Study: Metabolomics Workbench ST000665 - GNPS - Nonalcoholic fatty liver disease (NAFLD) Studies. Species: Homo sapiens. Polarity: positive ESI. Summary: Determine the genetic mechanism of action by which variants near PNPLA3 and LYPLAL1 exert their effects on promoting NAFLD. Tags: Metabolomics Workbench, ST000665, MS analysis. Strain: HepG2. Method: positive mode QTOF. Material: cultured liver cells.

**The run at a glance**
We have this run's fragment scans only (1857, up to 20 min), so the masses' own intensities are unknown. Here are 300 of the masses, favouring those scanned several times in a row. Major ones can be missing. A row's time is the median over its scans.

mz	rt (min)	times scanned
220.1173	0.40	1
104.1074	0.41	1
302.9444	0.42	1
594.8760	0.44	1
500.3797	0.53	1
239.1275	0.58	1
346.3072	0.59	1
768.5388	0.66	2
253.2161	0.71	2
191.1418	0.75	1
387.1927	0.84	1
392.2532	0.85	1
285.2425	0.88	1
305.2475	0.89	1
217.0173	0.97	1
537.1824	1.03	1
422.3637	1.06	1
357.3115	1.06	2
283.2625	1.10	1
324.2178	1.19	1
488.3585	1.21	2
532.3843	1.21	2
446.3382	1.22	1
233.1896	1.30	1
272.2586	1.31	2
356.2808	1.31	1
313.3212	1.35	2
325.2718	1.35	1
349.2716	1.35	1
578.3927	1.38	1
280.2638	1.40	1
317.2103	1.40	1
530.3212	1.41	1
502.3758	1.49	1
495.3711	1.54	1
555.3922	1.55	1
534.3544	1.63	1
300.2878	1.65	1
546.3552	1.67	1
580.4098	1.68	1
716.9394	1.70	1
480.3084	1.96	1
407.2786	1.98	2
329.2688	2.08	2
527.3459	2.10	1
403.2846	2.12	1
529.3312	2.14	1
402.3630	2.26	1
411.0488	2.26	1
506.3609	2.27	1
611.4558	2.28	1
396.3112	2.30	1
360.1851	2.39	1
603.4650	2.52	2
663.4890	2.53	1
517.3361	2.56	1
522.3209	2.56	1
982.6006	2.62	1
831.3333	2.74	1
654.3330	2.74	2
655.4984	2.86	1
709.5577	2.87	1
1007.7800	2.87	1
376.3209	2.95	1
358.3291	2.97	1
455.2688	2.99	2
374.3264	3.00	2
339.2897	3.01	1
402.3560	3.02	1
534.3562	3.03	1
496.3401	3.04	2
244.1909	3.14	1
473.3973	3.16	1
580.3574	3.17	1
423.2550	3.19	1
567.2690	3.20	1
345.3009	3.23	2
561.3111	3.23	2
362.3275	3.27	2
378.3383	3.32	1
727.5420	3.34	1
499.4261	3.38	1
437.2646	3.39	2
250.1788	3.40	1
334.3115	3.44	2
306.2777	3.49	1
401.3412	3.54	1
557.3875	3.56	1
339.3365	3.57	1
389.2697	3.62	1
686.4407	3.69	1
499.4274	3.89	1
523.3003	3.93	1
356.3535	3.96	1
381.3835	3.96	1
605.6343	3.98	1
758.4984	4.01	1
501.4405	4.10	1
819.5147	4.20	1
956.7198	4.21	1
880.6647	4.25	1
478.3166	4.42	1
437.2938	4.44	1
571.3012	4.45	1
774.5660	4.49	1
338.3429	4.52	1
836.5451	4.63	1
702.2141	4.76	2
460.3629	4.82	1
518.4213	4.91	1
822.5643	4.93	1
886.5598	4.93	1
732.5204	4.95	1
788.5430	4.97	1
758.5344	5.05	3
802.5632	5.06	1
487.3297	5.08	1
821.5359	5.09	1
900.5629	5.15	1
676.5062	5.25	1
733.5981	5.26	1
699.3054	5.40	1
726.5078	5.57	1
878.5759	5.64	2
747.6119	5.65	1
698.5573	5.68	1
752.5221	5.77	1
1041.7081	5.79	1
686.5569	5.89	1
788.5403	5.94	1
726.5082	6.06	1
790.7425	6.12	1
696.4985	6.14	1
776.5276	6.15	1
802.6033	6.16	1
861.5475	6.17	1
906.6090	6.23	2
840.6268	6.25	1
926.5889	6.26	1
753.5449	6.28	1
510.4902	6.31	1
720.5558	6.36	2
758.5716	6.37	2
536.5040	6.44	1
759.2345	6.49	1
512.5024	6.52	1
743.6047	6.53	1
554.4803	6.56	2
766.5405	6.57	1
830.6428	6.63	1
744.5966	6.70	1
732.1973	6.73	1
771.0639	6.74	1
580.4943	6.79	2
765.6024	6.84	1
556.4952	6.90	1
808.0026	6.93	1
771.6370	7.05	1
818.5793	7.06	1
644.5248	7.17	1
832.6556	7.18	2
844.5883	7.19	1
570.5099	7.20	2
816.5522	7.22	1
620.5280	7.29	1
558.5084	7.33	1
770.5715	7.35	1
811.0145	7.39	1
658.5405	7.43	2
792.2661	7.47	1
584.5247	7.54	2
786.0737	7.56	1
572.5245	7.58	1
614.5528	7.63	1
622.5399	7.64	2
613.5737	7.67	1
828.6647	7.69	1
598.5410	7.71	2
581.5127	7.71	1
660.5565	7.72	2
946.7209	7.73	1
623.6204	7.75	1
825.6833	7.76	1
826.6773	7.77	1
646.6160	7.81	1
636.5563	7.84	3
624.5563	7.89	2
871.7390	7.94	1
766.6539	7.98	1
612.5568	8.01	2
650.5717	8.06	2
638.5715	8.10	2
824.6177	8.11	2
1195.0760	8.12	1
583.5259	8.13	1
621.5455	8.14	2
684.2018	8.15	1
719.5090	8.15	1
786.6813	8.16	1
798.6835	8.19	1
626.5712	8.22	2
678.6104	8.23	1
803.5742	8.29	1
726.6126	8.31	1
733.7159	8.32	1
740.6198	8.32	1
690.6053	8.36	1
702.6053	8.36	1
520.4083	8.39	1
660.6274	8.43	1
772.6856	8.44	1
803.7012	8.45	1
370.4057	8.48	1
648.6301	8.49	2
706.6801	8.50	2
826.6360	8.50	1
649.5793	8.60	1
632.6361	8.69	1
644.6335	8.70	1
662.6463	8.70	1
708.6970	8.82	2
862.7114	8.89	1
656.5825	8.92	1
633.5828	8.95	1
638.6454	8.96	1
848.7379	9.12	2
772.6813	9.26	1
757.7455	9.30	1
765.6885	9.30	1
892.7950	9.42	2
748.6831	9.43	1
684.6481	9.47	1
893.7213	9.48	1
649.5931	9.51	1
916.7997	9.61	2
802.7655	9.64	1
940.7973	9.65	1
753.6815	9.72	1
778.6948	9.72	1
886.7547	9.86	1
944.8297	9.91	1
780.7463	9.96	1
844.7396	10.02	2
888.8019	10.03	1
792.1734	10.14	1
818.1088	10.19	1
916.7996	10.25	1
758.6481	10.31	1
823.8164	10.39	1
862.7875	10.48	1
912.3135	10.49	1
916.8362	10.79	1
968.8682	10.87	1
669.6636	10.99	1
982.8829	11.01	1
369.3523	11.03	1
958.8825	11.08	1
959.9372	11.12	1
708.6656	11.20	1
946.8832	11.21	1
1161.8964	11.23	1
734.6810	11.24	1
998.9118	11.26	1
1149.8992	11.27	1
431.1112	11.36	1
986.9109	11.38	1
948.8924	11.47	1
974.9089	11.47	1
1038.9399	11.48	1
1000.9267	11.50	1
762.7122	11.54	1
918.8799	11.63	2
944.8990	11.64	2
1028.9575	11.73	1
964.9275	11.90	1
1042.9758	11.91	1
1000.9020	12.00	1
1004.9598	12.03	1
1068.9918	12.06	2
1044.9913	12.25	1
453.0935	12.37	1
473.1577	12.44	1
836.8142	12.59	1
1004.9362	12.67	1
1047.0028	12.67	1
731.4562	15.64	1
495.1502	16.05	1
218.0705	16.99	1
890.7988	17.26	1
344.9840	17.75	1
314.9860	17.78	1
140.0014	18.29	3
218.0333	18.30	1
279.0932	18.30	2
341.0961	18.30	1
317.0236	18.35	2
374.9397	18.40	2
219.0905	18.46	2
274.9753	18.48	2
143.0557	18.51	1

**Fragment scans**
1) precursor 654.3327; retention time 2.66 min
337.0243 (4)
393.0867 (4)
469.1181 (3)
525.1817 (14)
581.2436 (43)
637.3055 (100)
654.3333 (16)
[M+NH4]+ of C33H50O8P2; best candidate, uncertain: CC(C)(C)c1ccc(OP2(=O)OCC3(CO2)COP(=O)(Oc2ccc(C(C)(C)C)cc2C(C)(C)C)OC3)c(C(C)(C)C)c1. Confidence 0.63.
Chance of each structure for C33H50O8P2 [M+NH4]+: CC(C)(C)c1ccc(OP2(=O)OCC3(CO2)COP(=O)(Oc2ccc(C(C)(C)C)cc2C(C)(C)C)OC3)c(C(C)(C)C)c1 (0.63); other (0.37)
Assigned peaks: 393.0867 C15H23O8P2+; 525.1817 C25H35O8P2+ loss of C8H19N; 581.2436 C29H43O8P2+ loss of C4H11N; 637.3055 C33H51O8P2+ loss of NH3; 654.3333 C33H54NO8P2+ precursor

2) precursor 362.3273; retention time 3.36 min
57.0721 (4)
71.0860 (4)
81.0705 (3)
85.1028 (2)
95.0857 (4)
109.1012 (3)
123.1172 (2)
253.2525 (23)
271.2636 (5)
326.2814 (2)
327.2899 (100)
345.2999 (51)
Likely the lipid MG 17:0 (C20H40O4, [M+NH4]+). Confidence 0.83.
Assigned peaks: 253.2525 C17H33O+; 271.2636 C17H35O2+ loss of C3H9NO2; 327.2899 C20H39O3+ loss of H2O + NH3; 345.2999 C20H41O4+ loss of NH3

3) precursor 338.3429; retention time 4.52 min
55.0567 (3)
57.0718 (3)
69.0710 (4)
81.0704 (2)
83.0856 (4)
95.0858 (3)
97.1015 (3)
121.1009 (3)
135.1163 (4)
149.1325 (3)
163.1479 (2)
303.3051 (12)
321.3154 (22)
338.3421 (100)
FA 22:1 amide, C22H43NO, [M+H]+ (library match). Belongs to fatty acid amide.
Assigned peaks: 69.0710 C5H9+; 81.0704 C6H9+; 83.0856 C6H11+; 95.0858 C7H11+; 97.1015 C7H13+; 121.1009 C9H13+; 135.1163 C10H15+; 149.1325 C11H17+; 163.1479 C12H19+; 303.3051 C22H39+ loss of H2O + NH3; 321.3154 C22H41O+ loss of NH3; 338.3421 C22H44NO+ precursor

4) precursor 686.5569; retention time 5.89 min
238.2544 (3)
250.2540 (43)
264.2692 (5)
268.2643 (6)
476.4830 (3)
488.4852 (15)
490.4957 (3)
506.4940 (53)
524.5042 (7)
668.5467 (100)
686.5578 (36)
A weak lead: HexCer 33:1;O2, C39H75NO8, [M+H]+. Confidence 0.57.
Assigned peaks: 250.2540 C17H32N+; 264.2692 C18H34N+; 268.2643 C17H34NO+; 488.4852 C33H62NO+ loss of C6H14O7; 506.4940 C33H64NO2+ loss of C6H12O6; 524.5042 C33H66NO3+ loss of C6H10O5; 668.5467 C39H74NO7+ loss of H2O; 686.5578 C39H76NO8+ precursor

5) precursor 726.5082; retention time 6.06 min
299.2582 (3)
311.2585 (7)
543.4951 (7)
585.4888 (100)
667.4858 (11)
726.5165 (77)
PE 35:4, C40H72NO8P, [M+H]+; phosphatidylethanolamine by its class-specific fragments.
Assigned peaks: 311.2585 C19H35O3+; 585.4888 C38H65O4+ loss of C2H8NO4P; 726.5165 C40H73NO8P+ precursor

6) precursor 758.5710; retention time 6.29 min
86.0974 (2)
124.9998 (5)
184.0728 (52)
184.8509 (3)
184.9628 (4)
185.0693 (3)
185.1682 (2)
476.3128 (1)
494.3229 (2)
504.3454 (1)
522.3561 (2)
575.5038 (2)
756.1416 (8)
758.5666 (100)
Level 3: PC 34:2 | C42H80NO8P | [M+H]+.
Assigned peaks: 86.0974 C5H12N+; 124.9998 C2H6O4P+; 184.0728 C5H15NO4P+; 522.3561 C26H53NO7P+; 758.5666 C42H81NO8P+ precursor

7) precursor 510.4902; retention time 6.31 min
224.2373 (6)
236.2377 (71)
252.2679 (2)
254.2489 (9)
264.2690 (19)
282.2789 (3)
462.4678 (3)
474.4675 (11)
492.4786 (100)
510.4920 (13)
A weak lead: Cer 32:1;O2, C32H63NO3, [M+H]+. Confidence 0.65.
Assigned peaks: 224.2373 C15H30N+; 236.2377 C16H30N+; 254.2489 C16H32NO+; 264.2690 C18H34N+; 474.4675 C32H60NO+ loss of 2 H2O; 492.4786 C32H62NO2+ loss of H2O; 510.4920 C32H64NO3+ precursor

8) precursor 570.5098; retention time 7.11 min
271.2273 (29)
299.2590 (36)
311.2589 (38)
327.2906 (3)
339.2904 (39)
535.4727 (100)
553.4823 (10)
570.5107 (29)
diacylglycerol; DG 31:1; C34H64O5; [M+NH4]+.
Assigned peaks: 271.2273 C16H31O3+; 299.2590 C18H35O3+; 311.2589 C19H35O3+; 339.2904 C21H39O3+; 535.4727 C34H63O4+ loss of H2O + NH3; 553.4823 C34H65O5+ loss of NH3; 570.5107 C34H68NO5+ precursor

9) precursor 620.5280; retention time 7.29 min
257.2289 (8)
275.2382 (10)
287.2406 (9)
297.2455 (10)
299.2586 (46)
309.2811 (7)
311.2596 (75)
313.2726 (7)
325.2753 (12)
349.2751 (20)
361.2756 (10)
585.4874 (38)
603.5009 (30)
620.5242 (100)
Fragments are those of a diacylglycerol. Mass fits DG 35:4, C38H66O5, as [M+NH4]+. Sum composition; the individual chains are not resolved.
Assigned peaks: 257.2289 C19H29+; 275.2382 C19H31O+; 299.2586 C18H35O3+; 309.2811 C20H37O2+; 311.2596 C19H35O3+; 313.2726 C19H37O3+; 325.2753 C20H37O3+; 349.2751 C22H37O3+; 361.2756 C23H37O3+; 585.4874 C38H65O4+ loss of H2O + NH3; 603.5009 C38H67O5+ loss of NH3; 620.5242 C38H70NO5+ precursor

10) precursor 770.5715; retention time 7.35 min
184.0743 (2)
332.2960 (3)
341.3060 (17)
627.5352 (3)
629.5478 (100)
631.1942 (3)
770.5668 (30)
PE 38:3, C43H80NO8P, [M+H]+; phosphatidylethanolamine by its class-specific fragments.
Assigned peaks: 341.3060 C21H41O3+; 770.5668 C43H81NO8P+ precursor

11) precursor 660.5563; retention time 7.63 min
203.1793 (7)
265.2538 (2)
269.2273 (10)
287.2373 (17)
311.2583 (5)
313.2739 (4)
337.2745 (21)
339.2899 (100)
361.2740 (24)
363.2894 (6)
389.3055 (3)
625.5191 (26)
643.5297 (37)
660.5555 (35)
Fragments are those of a diacylglycerol. Mass fits DG 18:1_20:4, C41H70O5, as [M+NH4]+.
Assigned peaks: 203.1793 C15H23+; 269.2273 C20H29+; 287.2373 C20H31O+; 311.2583 C19H35O3+; 313.2739 C19H37O3+; 337.2745 C21H37O3+; 339.2899 C21H39O3+; 361.2740 C23H37O3+; 363.2894 C23H39O3+; 625.5191 C41H69O4+ loss of H2O + NH3; 643.5297 C41H71O5+ loss of NH3; 660.5555 C41H74NO5+ precursor

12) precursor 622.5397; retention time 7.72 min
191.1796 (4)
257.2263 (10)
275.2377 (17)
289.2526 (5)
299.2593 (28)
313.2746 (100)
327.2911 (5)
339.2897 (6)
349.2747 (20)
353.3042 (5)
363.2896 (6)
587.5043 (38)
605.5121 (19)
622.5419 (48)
Level 3: DG 16:0_19:3 | C38H68O5 | [M+NH4]+.
Assigned peaks: 191.1796 C14H23+; 257.2263 C19H29+; 275.2377 C19H31O+; 289.2526 C20H33O+; 299.2593 C18H35O3+; 313.2746 C19H37O3+; 327.2911 C20H39O3+; 339.2897 C21H39O3+; 349.2747 C22H37O3+; 353.3042 C22H41O3+; 363.2896 C23H39O3+; 587.5043 C38H67O4+ loss of H2O + NH3; 605.5121 C38H69O5+ loss of NH3; 622.5419 C38H72NO5+ precursor

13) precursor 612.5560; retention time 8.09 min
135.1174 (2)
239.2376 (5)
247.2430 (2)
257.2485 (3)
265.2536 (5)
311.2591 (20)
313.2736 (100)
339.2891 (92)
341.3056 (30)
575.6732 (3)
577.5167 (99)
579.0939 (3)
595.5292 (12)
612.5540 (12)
Lipid: DG 16:0_18:1 (C37H70O5, [M+NH4]+). Chain lengths come from the fragments; sn-positions and double-bond positions are open.
Assigned peaks: 239.2376 C16H31O+; 265.2536 C18H33O+; 311.2591 C19H35O3+; 313.2736 C19H37O3+; 339.2891 C21H39O3+; 341.3056 C21H41O3+; 577.5167 C37H69O4+ loss of H2O + NH3; 595.5292 C37H71O5+ loss of NH3; 612.5540 C37H74NO5+ precursor

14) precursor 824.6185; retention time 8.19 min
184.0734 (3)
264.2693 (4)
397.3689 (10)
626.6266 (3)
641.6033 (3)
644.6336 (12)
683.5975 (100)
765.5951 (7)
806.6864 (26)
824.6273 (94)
[M+H]+ of PE 42:4, C47H86NO8P (rule-based lipid annotation).
Assigned peaks: 397.3689 C25H49O3+; 644.6336 C43H82NO2+ loss of C4H5O6P; 683.5975 C45H79O4+ loss of C2H8NO4P; 824.6273 C47H87NO8P+ precursor

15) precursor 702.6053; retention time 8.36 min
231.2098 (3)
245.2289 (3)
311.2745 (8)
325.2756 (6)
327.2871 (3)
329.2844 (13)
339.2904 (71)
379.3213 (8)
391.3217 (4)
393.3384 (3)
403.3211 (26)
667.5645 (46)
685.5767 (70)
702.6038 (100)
diacylglycerol; DG 18:1_23:4; C44H76O5; [M+NH4]+.
Assigned peaks: 231.2098 C17H27+; 245.2289 C18H29+; 311.2745 C23H35+; 325.2756 C20H37O3+; 329.2844 C23H37O+; 339.2904 C21H39O3+; 379.3213 C24H43O3+; 391.3217 C25H43O3+; 393.3384 C25H45O3+; 403.3211 C26H43O3+; 667.5645 C44H75O4+ loss of H2O + NH3; 685.5767 C44H77O5+ loss of NH3; 702.6038 C44H80NO5+ precursor

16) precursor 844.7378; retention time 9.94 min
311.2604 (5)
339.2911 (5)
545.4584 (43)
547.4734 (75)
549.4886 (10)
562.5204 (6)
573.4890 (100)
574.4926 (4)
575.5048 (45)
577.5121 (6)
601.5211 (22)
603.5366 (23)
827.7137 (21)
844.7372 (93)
triacylglycerol; TG 50:4; C53H94O6; [M+NH4]+.
Assigned peaks: 311.2604 C19H35O3+; 339.2911 C21H39O3+; 545.4584 C35H61O4+; 547.4734 C35H63O4+; 549.4886 C35H65O4+; 562.5204 C36H68NO3+; 573.4890 C37H65O4+; 575.5048 C37H67O4+; 601.5211 C39H69O4+; 603.5366 C39H71O4+; 827.7137 C53H95O6+ loss of NH3; 844.7372 C53H98NO6+ precursor

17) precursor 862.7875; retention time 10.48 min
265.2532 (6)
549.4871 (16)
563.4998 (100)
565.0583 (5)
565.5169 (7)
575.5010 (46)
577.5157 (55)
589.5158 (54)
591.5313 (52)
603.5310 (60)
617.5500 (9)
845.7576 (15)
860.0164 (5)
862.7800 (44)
Level 3: TG 51:2 | C54H100O6 | [M+NH4]+.
Assigned peaks: 265.2532 C18H33O+; 549.4871 C35H65O4+; 565.5169 C36H69O4+; 575.5010 C37H67O4+; 589.5158 C38H69O4+; 591.5313 C38H71O4+; 617.5500 C40H73O4+; 845.7576 C54H101O6+ loss of NH3; 862.7800 C54H104NO6+ precursor

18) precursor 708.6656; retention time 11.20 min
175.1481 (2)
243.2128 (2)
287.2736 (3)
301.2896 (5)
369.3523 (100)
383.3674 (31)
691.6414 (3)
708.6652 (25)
cholesteryl ester; CE 21:2; C48H82O2; [M+NH4]+. The chain is known only by its carbons and double bonds.
Assigned peaks: 301.2896 C22H37+; 369.3523 C27H45+; 383.3674 C28H47+; 708.6652 C48H86NO2+ precursor

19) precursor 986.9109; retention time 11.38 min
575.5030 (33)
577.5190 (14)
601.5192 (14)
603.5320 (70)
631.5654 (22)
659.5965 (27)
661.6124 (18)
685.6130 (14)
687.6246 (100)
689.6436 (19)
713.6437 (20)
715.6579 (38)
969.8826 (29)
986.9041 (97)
Lipid: TG 60:3 (C63H116O6, [M+NH4]+).
Assigned peaks: 575.5030 C37H67O4+; 577.5190 C37H69O4+; 601.5192 C39H69O4+; 603.5320 C39H71O4+; 631.5654 C41H75O4+; 659.5965 C43H79O4+; 661.6124 C43H81O4+; 685.6130 C45H81O4+; 687.6246 C45H83O4+; 689.6436 C45H85O4+; 713.6437 C47H85O4+; 715.6579 C47H87O4+; 969.8826 C63H117O6+ loss of NH3; 986.9041 C63H120NO6+ precursor

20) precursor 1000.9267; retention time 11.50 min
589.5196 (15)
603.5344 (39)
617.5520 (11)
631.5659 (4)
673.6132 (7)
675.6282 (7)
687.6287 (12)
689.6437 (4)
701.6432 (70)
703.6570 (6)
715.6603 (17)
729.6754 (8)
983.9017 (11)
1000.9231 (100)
Lipid: TG 61:3 (C64H118O6, [M+NH4]+).
Assigned peaks: 589.5196 C38H69O4+; 603.5344 C39H71O4+; 617.5520 C40H73O4+; 631.5659 C41H75O4+; 673.6132 C44H81O4+; 675.6282 C44H83O4+; 687.6287 C45H83O4+; 689.6437 C45H85O4+; 701.6432 C46H85O4+; 703.6570 C46H87O4+; 715.6603 C47H87O4+; 729.6754 C48H89O4+; 983.9017 C64H119O6+ loss of NH3; 1000.9231 C64H122NO6+ precursor

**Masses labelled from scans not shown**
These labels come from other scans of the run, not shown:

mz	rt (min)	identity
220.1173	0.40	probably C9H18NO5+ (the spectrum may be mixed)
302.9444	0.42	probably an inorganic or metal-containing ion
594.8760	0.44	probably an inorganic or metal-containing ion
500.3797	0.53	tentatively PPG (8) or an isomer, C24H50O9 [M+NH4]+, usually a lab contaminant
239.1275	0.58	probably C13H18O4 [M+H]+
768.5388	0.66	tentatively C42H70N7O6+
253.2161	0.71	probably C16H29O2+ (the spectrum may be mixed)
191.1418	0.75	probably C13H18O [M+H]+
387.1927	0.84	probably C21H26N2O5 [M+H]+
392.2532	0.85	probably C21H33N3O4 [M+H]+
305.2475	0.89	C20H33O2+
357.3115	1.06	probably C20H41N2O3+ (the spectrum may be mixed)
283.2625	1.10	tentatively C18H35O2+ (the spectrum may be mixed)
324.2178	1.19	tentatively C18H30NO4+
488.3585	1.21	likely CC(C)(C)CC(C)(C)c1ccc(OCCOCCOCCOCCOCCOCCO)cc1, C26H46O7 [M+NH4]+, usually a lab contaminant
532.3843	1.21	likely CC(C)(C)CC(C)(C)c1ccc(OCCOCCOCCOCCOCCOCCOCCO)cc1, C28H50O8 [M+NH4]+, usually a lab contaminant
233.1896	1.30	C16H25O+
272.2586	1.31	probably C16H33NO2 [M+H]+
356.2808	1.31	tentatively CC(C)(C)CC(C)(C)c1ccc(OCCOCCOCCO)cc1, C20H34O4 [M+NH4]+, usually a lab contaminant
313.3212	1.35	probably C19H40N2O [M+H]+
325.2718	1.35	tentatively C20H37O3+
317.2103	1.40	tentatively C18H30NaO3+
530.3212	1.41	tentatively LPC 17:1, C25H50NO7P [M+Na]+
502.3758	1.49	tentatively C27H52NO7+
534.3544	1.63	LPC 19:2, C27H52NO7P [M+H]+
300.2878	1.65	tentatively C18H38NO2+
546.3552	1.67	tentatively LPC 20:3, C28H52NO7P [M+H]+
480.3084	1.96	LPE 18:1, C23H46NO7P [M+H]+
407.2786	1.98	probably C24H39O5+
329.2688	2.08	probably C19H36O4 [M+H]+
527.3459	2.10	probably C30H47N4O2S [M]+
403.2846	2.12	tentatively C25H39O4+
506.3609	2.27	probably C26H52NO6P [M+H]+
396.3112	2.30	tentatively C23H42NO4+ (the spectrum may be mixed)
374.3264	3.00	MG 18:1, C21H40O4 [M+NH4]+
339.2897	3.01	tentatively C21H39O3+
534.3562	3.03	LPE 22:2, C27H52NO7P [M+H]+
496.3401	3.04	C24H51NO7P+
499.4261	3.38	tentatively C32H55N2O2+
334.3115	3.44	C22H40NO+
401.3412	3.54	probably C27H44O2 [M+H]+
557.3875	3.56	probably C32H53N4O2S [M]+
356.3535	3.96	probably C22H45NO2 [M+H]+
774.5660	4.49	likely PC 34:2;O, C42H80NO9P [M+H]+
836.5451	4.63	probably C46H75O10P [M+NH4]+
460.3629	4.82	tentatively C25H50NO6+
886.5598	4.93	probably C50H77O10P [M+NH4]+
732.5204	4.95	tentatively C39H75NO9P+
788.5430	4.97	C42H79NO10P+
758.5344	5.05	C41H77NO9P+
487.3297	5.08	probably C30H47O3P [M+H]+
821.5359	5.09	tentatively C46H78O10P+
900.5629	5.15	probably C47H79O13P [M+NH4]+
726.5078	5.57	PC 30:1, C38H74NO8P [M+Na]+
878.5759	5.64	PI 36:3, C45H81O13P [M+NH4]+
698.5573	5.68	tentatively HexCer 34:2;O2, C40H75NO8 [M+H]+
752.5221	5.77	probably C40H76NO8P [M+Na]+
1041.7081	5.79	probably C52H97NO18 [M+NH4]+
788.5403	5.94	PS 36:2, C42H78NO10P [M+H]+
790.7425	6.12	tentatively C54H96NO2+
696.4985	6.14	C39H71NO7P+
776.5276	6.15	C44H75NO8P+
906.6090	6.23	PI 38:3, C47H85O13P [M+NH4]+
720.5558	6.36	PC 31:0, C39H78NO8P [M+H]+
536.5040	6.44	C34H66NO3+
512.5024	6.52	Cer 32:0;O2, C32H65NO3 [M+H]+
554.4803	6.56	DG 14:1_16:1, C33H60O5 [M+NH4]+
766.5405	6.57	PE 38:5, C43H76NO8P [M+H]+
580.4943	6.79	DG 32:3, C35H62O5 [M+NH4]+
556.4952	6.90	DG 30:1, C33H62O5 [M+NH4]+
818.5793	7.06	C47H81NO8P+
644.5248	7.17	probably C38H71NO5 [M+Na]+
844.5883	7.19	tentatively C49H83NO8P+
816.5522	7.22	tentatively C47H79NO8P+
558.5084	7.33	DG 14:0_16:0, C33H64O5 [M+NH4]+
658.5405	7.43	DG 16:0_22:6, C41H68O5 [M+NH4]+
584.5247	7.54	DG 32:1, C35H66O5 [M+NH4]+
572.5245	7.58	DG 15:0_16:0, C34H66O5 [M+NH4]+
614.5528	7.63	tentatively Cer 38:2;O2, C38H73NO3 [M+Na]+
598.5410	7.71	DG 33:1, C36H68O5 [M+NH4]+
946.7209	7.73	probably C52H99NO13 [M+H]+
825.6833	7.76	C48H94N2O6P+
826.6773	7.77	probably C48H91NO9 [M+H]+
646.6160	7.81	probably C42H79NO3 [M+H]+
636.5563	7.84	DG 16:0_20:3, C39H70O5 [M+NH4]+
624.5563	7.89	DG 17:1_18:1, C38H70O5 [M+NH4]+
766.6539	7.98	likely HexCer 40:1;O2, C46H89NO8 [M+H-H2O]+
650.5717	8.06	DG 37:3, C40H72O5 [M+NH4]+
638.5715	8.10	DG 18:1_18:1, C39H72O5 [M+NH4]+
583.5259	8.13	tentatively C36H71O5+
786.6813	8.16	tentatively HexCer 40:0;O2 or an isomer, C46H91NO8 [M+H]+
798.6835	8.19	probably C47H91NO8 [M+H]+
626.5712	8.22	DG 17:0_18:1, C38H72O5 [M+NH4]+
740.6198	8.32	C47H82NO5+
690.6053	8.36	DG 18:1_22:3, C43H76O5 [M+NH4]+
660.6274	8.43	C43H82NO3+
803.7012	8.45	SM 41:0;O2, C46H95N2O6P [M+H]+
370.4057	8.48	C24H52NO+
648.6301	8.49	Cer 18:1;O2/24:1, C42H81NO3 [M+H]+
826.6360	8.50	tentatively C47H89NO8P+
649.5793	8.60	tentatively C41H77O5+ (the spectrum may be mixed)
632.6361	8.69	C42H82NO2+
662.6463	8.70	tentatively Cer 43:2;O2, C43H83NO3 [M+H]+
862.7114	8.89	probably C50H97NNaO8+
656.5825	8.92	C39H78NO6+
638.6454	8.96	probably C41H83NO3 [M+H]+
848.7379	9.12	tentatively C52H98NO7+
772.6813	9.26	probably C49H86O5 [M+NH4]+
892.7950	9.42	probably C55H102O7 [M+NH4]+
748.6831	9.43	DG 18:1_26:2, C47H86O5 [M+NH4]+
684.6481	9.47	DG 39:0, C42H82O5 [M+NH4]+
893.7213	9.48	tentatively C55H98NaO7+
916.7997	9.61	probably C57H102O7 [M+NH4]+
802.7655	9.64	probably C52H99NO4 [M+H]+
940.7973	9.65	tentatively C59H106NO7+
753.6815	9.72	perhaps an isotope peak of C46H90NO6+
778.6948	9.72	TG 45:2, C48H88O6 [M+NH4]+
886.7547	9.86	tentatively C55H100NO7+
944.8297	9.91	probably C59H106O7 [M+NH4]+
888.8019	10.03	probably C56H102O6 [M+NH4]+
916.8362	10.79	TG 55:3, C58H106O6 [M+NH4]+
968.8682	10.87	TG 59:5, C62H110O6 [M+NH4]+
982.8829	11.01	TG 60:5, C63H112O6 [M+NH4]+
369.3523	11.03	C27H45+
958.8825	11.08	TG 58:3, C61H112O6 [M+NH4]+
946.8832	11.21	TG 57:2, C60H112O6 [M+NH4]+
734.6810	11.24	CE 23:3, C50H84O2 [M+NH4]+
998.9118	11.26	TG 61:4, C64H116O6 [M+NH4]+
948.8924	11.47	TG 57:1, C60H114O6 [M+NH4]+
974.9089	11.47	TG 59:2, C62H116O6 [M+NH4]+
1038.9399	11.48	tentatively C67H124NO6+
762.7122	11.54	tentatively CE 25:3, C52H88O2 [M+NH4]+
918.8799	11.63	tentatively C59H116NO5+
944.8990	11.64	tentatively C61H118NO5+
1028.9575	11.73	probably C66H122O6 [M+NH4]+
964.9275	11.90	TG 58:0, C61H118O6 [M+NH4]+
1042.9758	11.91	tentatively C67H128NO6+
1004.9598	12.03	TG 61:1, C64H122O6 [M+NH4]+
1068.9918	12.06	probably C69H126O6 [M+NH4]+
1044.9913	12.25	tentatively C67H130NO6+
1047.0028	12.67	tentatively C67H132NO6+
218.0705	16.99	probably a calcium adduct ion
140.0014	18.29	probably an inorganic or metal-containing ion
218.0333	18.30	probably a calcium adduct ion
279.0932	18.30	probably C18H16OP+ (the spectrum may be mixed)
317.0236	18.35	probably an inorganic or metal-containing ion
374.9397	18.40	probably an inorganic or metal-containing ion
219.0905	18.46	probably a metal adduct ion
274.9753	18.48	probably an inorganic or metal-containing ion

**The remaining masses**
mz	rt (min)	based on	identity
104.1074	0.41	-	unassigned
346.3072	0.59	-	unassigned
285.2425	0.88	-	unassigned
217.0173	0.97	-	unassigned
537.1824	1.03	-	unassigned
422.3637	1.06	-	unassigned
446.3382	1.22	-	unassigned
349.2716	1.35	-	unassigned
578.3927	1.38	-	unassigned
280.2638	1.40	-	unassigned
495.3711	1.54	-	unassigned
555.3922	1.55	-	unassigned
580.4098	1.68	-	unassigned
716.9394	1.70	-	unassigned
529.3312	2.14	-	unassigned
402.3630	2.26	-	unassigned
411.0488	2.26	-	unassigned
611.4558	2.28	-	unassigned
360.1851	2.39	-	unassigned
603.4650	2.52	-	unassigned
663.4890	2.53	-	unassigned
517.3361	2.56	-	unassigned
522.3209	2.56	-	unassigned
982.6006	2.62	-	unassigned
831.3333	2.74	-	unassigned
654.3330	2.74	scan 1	tentatively CC(C)(C)c1ccc(OP2(=O)OCC3(CO2)COP(=O)(Oc2ccc(C(C)(C)C)cc2C(C)(C)C)OC3)c(C(C)(C)C)c1, C33H50O8P2 [M+NH4]+, usually a lab contaminant
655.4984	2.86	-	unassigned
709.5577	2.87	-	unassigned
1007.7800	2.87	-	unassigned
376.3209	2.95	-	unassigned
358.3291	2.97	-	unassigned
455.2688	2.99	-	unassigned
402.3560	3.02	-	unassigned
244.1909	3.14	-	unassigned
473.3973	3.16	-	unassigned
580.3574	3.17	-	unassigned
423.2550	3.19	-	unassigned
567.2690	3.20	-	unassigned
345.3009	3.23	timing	probably [M+H]+ of the molecule that gives 362.3275 (likely MG 17:0)
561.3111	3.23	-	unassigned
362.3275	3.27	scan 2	likely MG 17:0, C20H40O4 [M+NH4]+
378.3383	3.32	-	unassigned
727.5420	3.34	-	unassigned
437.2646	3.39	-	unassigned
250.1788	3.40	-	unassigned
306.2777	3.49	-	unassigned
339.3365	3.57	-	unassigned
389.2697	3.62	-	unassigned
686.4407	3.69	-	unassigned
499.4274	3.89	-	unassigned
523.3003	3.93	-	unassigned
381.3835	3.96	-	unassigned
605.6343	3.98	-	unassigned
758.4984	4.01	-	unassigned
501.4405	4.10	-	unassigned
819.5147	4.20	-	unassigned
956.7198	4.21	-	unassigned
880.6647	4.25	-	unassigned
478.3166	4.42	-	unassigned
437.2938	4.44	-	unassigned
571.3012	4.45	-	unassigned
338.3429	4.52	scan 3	putatively FA 22:1 amide, C22H43NO [M+H]+, usually a lab contaminant
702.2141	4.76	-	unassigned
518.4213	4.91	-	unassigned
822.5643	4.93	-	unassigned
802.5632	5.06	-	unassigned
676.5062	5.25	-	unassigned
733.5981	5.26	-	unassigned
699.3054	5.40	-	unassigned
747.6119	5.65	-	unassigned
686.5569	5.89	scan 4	tentatively HexCer 33:1;O2, C39H75NO8 [M+H]+
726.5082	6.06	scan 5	PE 35:4, C40H72NO8P [M+H]+
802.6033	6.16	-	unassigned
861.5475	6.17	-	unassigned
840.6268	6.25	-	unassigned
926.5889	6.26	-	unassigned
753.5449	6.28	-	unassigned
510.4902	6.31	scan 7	tentatively Cer 32:1;O2, C32H63NO3 [M+H]+
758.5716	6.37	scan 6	PC 34:2, C42H80NO8P [M+H]+
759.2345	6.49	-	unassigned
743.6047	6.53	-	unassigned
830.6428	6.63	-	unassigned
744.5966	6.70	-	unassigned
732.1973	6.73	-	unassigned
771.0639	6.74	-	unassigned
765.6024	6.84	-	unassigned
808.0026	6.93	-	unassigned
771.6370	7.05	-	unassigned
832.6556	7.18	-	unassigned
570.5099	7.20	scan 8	DG 31:1, C34H64O5 [M+NH4]+
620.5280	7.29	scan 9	DG 35:4, C38H66O5 [M+NH4]+
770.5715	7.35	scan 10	PE 38:3, C43H80NO8P [M+H]+
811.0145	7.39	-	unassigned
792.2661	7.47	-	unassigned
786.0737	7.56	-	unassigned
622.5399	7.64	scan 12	DG 16:0_19:3, C38H68O5 [M+NH4]+
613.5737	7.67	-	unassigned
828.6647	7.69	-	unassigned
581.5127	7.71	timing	probably [M+H]+ of the molecule that gives 598.5410 (DG 33:1)
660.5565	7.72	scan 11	DG 18:1_20:4, C41H70O5 [M+NH4]+
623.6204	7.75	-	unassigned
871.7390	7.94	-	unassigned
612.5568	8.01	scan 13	DG 16:0_18:1, C37H70O5 [M+NH4]+
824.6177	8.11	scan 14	PE 42:4, C47H86NO8P [M+H]+
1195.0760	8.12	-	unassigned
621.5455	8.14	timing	probably [M+H]+ of the molecule that gives 638.5715 (DG 18:1_18:1)
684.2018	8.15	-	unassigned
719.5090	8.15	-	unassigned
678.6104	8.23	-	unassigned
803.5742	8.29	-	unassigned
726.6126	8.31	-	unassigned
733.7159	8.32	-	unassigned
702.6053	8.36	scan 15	DG 18:1_23:4, C44H76O5 [M+NH4]+
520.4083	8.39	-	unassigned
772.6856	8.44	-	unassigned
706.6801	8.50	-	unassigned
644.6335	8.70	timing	probably [M+H-H2O]+ of the molecule that gives 662.6463 (tentatively Cer 43:2;O2)
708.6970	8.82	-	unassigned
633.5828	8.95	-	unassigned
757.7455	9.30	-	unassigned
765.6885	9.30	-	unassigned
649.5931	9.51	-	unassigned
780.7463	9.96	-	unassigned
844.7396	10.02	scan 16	TG 50:4, C53H94O6 [M+NH4]+
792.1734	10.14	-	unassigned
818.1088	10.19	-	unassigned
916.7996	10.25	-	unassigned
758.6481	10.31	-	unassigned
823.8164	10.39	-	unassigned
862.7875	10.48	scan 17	TG 51:2, C54H100O6 [M+NH4]+
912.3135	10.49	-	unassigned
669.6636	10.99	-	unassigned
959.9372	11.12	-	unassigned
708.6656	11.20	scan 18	CE 21:2, C48H82O2 [M+NH4]+
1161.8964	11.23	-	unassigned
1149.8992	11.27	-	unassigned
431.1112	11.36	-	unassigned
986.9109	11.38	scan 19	TG 60:3, C63H116O6 [M+NH4]+
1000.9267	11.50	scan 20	TG 61:3, C64H118O6 [M+NH4]+
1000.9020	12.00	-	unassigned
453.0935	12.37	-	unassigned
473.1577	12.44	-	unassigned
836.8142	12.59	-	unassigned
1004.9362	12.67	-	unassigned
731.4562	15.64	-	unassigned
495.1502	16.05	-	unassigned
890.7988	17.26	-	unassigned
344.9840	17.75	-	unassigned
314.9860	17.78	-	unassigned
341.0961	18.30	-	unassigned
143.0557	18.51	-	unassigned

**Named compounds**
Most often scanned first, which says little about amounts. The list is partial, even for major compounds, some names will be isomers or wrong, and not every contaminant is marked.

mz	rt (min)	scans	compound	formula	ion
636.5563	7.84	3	DG 16:0_20:3	C39H70O5	[M+NH4]+
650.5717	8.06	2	DG 37:3	C40H72O5	[M+NH4]+
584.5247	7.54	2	DG 32:1	C35H66O5	[M+NH4]+
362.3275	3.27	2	likely MG 17:0	C20H40O4	[M+NH4]+
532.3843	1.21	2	likely CC(C)(C)CC(C)(C)c1ccc(OCCOCCOCCOCCOCCOCCOCCO)cc1, usually a lab contaminant	C28H50O8	[M+NH4]+
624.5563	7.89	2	DG 17:1_18:1	C38H70O5	[M+NH4]+
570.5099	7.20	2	DG 31:1	C34H64O5	[M+NH4]+
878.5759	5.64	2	PI 36:3	C45H81O13P	[M+NH4]+
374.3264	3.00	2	MG 18:1	C21H40O4	[M+NH4]+
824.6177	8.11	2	PE 42:4	C47H86NO8P	[M+H]+
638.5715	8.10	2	DG 18:1_18:1	C39H72O5	[M+NH4]+
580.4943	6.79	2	DG 32:3	C35H62O5	[M+NH4]+
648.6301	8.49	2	Cer 18:1;O2/24:1	C42H81NO3	[M+H]+
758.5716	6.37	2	PC 34:2	C42H80NO8P	[M+H]+
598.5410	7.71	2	DG 33:1	C36H68O5	[M+NH4]+
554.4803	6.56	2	DG 14:1_16:1	C33H60O5	[M+NH4]+
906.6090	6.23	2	PI 38:3	C47H85O13P	[M+NH4]+
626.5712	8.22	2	DG 17:0_18:1	C38H72O5	[M+NH4]+
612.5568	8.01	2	DG 16:0_18:1	C37H70O5	[M+NH4]+
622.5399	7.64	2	DG 16:0_19:3	C38H68O5	[M+NH4]+
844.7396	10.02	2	TG 50:4	C53H94O6	[M+NH4]+
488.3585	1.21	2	likely CC(C)(C)CC(C)(C)c1ccc(OCCOCCOCCOCCOCCOCCO)cc1, usually a lab contaminant	C26H46O7	[M+NH4]+
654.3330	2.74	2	tentatively CC(C)(C)c1ccc(OP2(=O)OCC3(CO2)COP(=O)(Oc2ccc(C(C)(C)C)cc2C(C)(C)C)OC3)c(C(C)(C)C)c1, usually a lab contaminant	C33H50O8P2	[M+NH4]+
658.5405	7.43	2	DG 16:0_22:6	C41H68O5	[M+NH4]+
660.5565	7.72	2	DG 18:1_20:4	C41H70O5	[M+NH4]+
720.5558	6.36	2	PC 31:0	C39H78NO8P	[M+H]+
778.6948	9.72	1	TG 45:2	C48H88O6	[M+NH4]+
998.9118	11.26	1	TG 61:4	C64H116O6	[M+NH4]+
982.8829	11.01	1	TG 60:5	C63H112O6	[M+NH4]+
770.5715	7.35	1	PE 38:3	C43H80NO8P	[M+H]+
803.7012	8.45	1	SM 41:0;O2	C46H95N2O6P	[M+H]+
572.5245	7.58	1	DG 15:0_16:0	C34H66O5	[M+NH4]+
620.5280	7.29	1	DG 35:4	C38H66O5	[M+NH4]+
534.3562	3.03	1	LPE 22:2	C27H52NO7P	[M+H]+
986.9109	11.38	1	TG 60:3	C63H116O6	[M+NH4]+
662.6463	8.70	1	tentatively Cer 43:2;O2	C43H83NO3	[M+H]+
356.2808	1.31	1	tentatively CC(C)(C)CC(C)(C)c1ccc(OCCOCCOCCO)cc1, usually a lab contaminant	C20H34O4	[M+NH4]+
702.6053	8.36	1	DG 18:1_23:4	C44H76O5	[M+NH4]+
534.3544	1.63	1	LPC 19:2	C27H52NO7P	[M+H]+
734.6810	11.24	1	CE 23:3	C50H84O2	[M+NH4]+
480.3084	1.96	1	LPE 18:1	C23H46NO7P	[M+H]+
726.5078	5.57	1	PC 30:1	C38H74NO8P	[M+Na]+
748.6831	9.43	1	DG 18:1_26:2	C47H86O5	[M+NH4]+
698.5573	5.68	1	tentatively HexCer 34:2;O2	C40H75NO8	[M+H]+
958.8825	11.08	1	TG 58:3	C61H112O6	[M+NH4]+
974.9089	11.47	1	TG 59:2	C62H116O6	[M+NH4]+
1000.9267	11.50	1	TG 61:3	C64H118O6	[M+NH4]+
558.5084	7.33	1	DG 14:0_16:0	C33H64O5	[M+NH4]+
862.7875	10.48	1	TG 51:2	C54H100O6	[M+NH4]+
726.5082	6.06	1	PE 35:4	C40H72NO8P	[M+H]+
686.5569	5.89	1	tentatively HexCer 33:1;O2	C39H75NO8	[M+H]+
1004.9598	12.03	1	TG 61:1	C64H122O6	[M+NH4]+
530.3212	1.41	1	tentatively LPC 17:1	C25H50NO7P	[M+Na]+
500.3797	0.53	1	tentatively PPG (8) or an isomer, usually a lab contaminant	C24H50O9	[M+NH4]+
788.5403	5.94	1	PS 36:2	C42H78NO10P	[M+H]+
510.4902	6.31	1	tentatively Cer 32:1;O2	C32H63NO3	[M+H]+
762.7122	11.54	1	tentatively CE 25:3	C52H88O2	[M+NH4]+
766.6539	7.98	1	likely HexCer 40:1;O2	C46H89NO8	[M+H-H2O]+
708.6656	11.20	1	CE 21:2	C48H82O2	[M+NH4]+
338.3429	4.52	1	putatively FA 22:1 amide, usually a lab contaminant	C22H43NO	[M+H]+
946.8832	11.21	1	TG 57:2	C60H112O6	[M+NH4]+
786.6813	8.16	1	tentatively HexCer 40:0;O2 or an isomer	C46H91NO8	[M+H]+
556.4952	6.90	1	DG 30:1	C33H62O5	[M+NH4]+
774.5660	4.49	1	likely PC 34:2;O	C42H80NO9P	[M+H]+
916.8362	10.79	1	TG 55:3	C58H106O6	[M+NH4]+
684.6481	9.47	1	DG 39:0	C42H82O5	[M+NH4]+
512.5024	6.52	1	Cer 32:0;O2	C32H65NO3	[M+H]+
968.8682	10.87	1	TG 59:5	C62H110O6	[M+NH4]+
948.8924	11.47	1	TG 57:1	C60H114O6	[M+NH4]+
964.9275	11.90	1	TG 58:0	C61H118O6	[M+NH4]+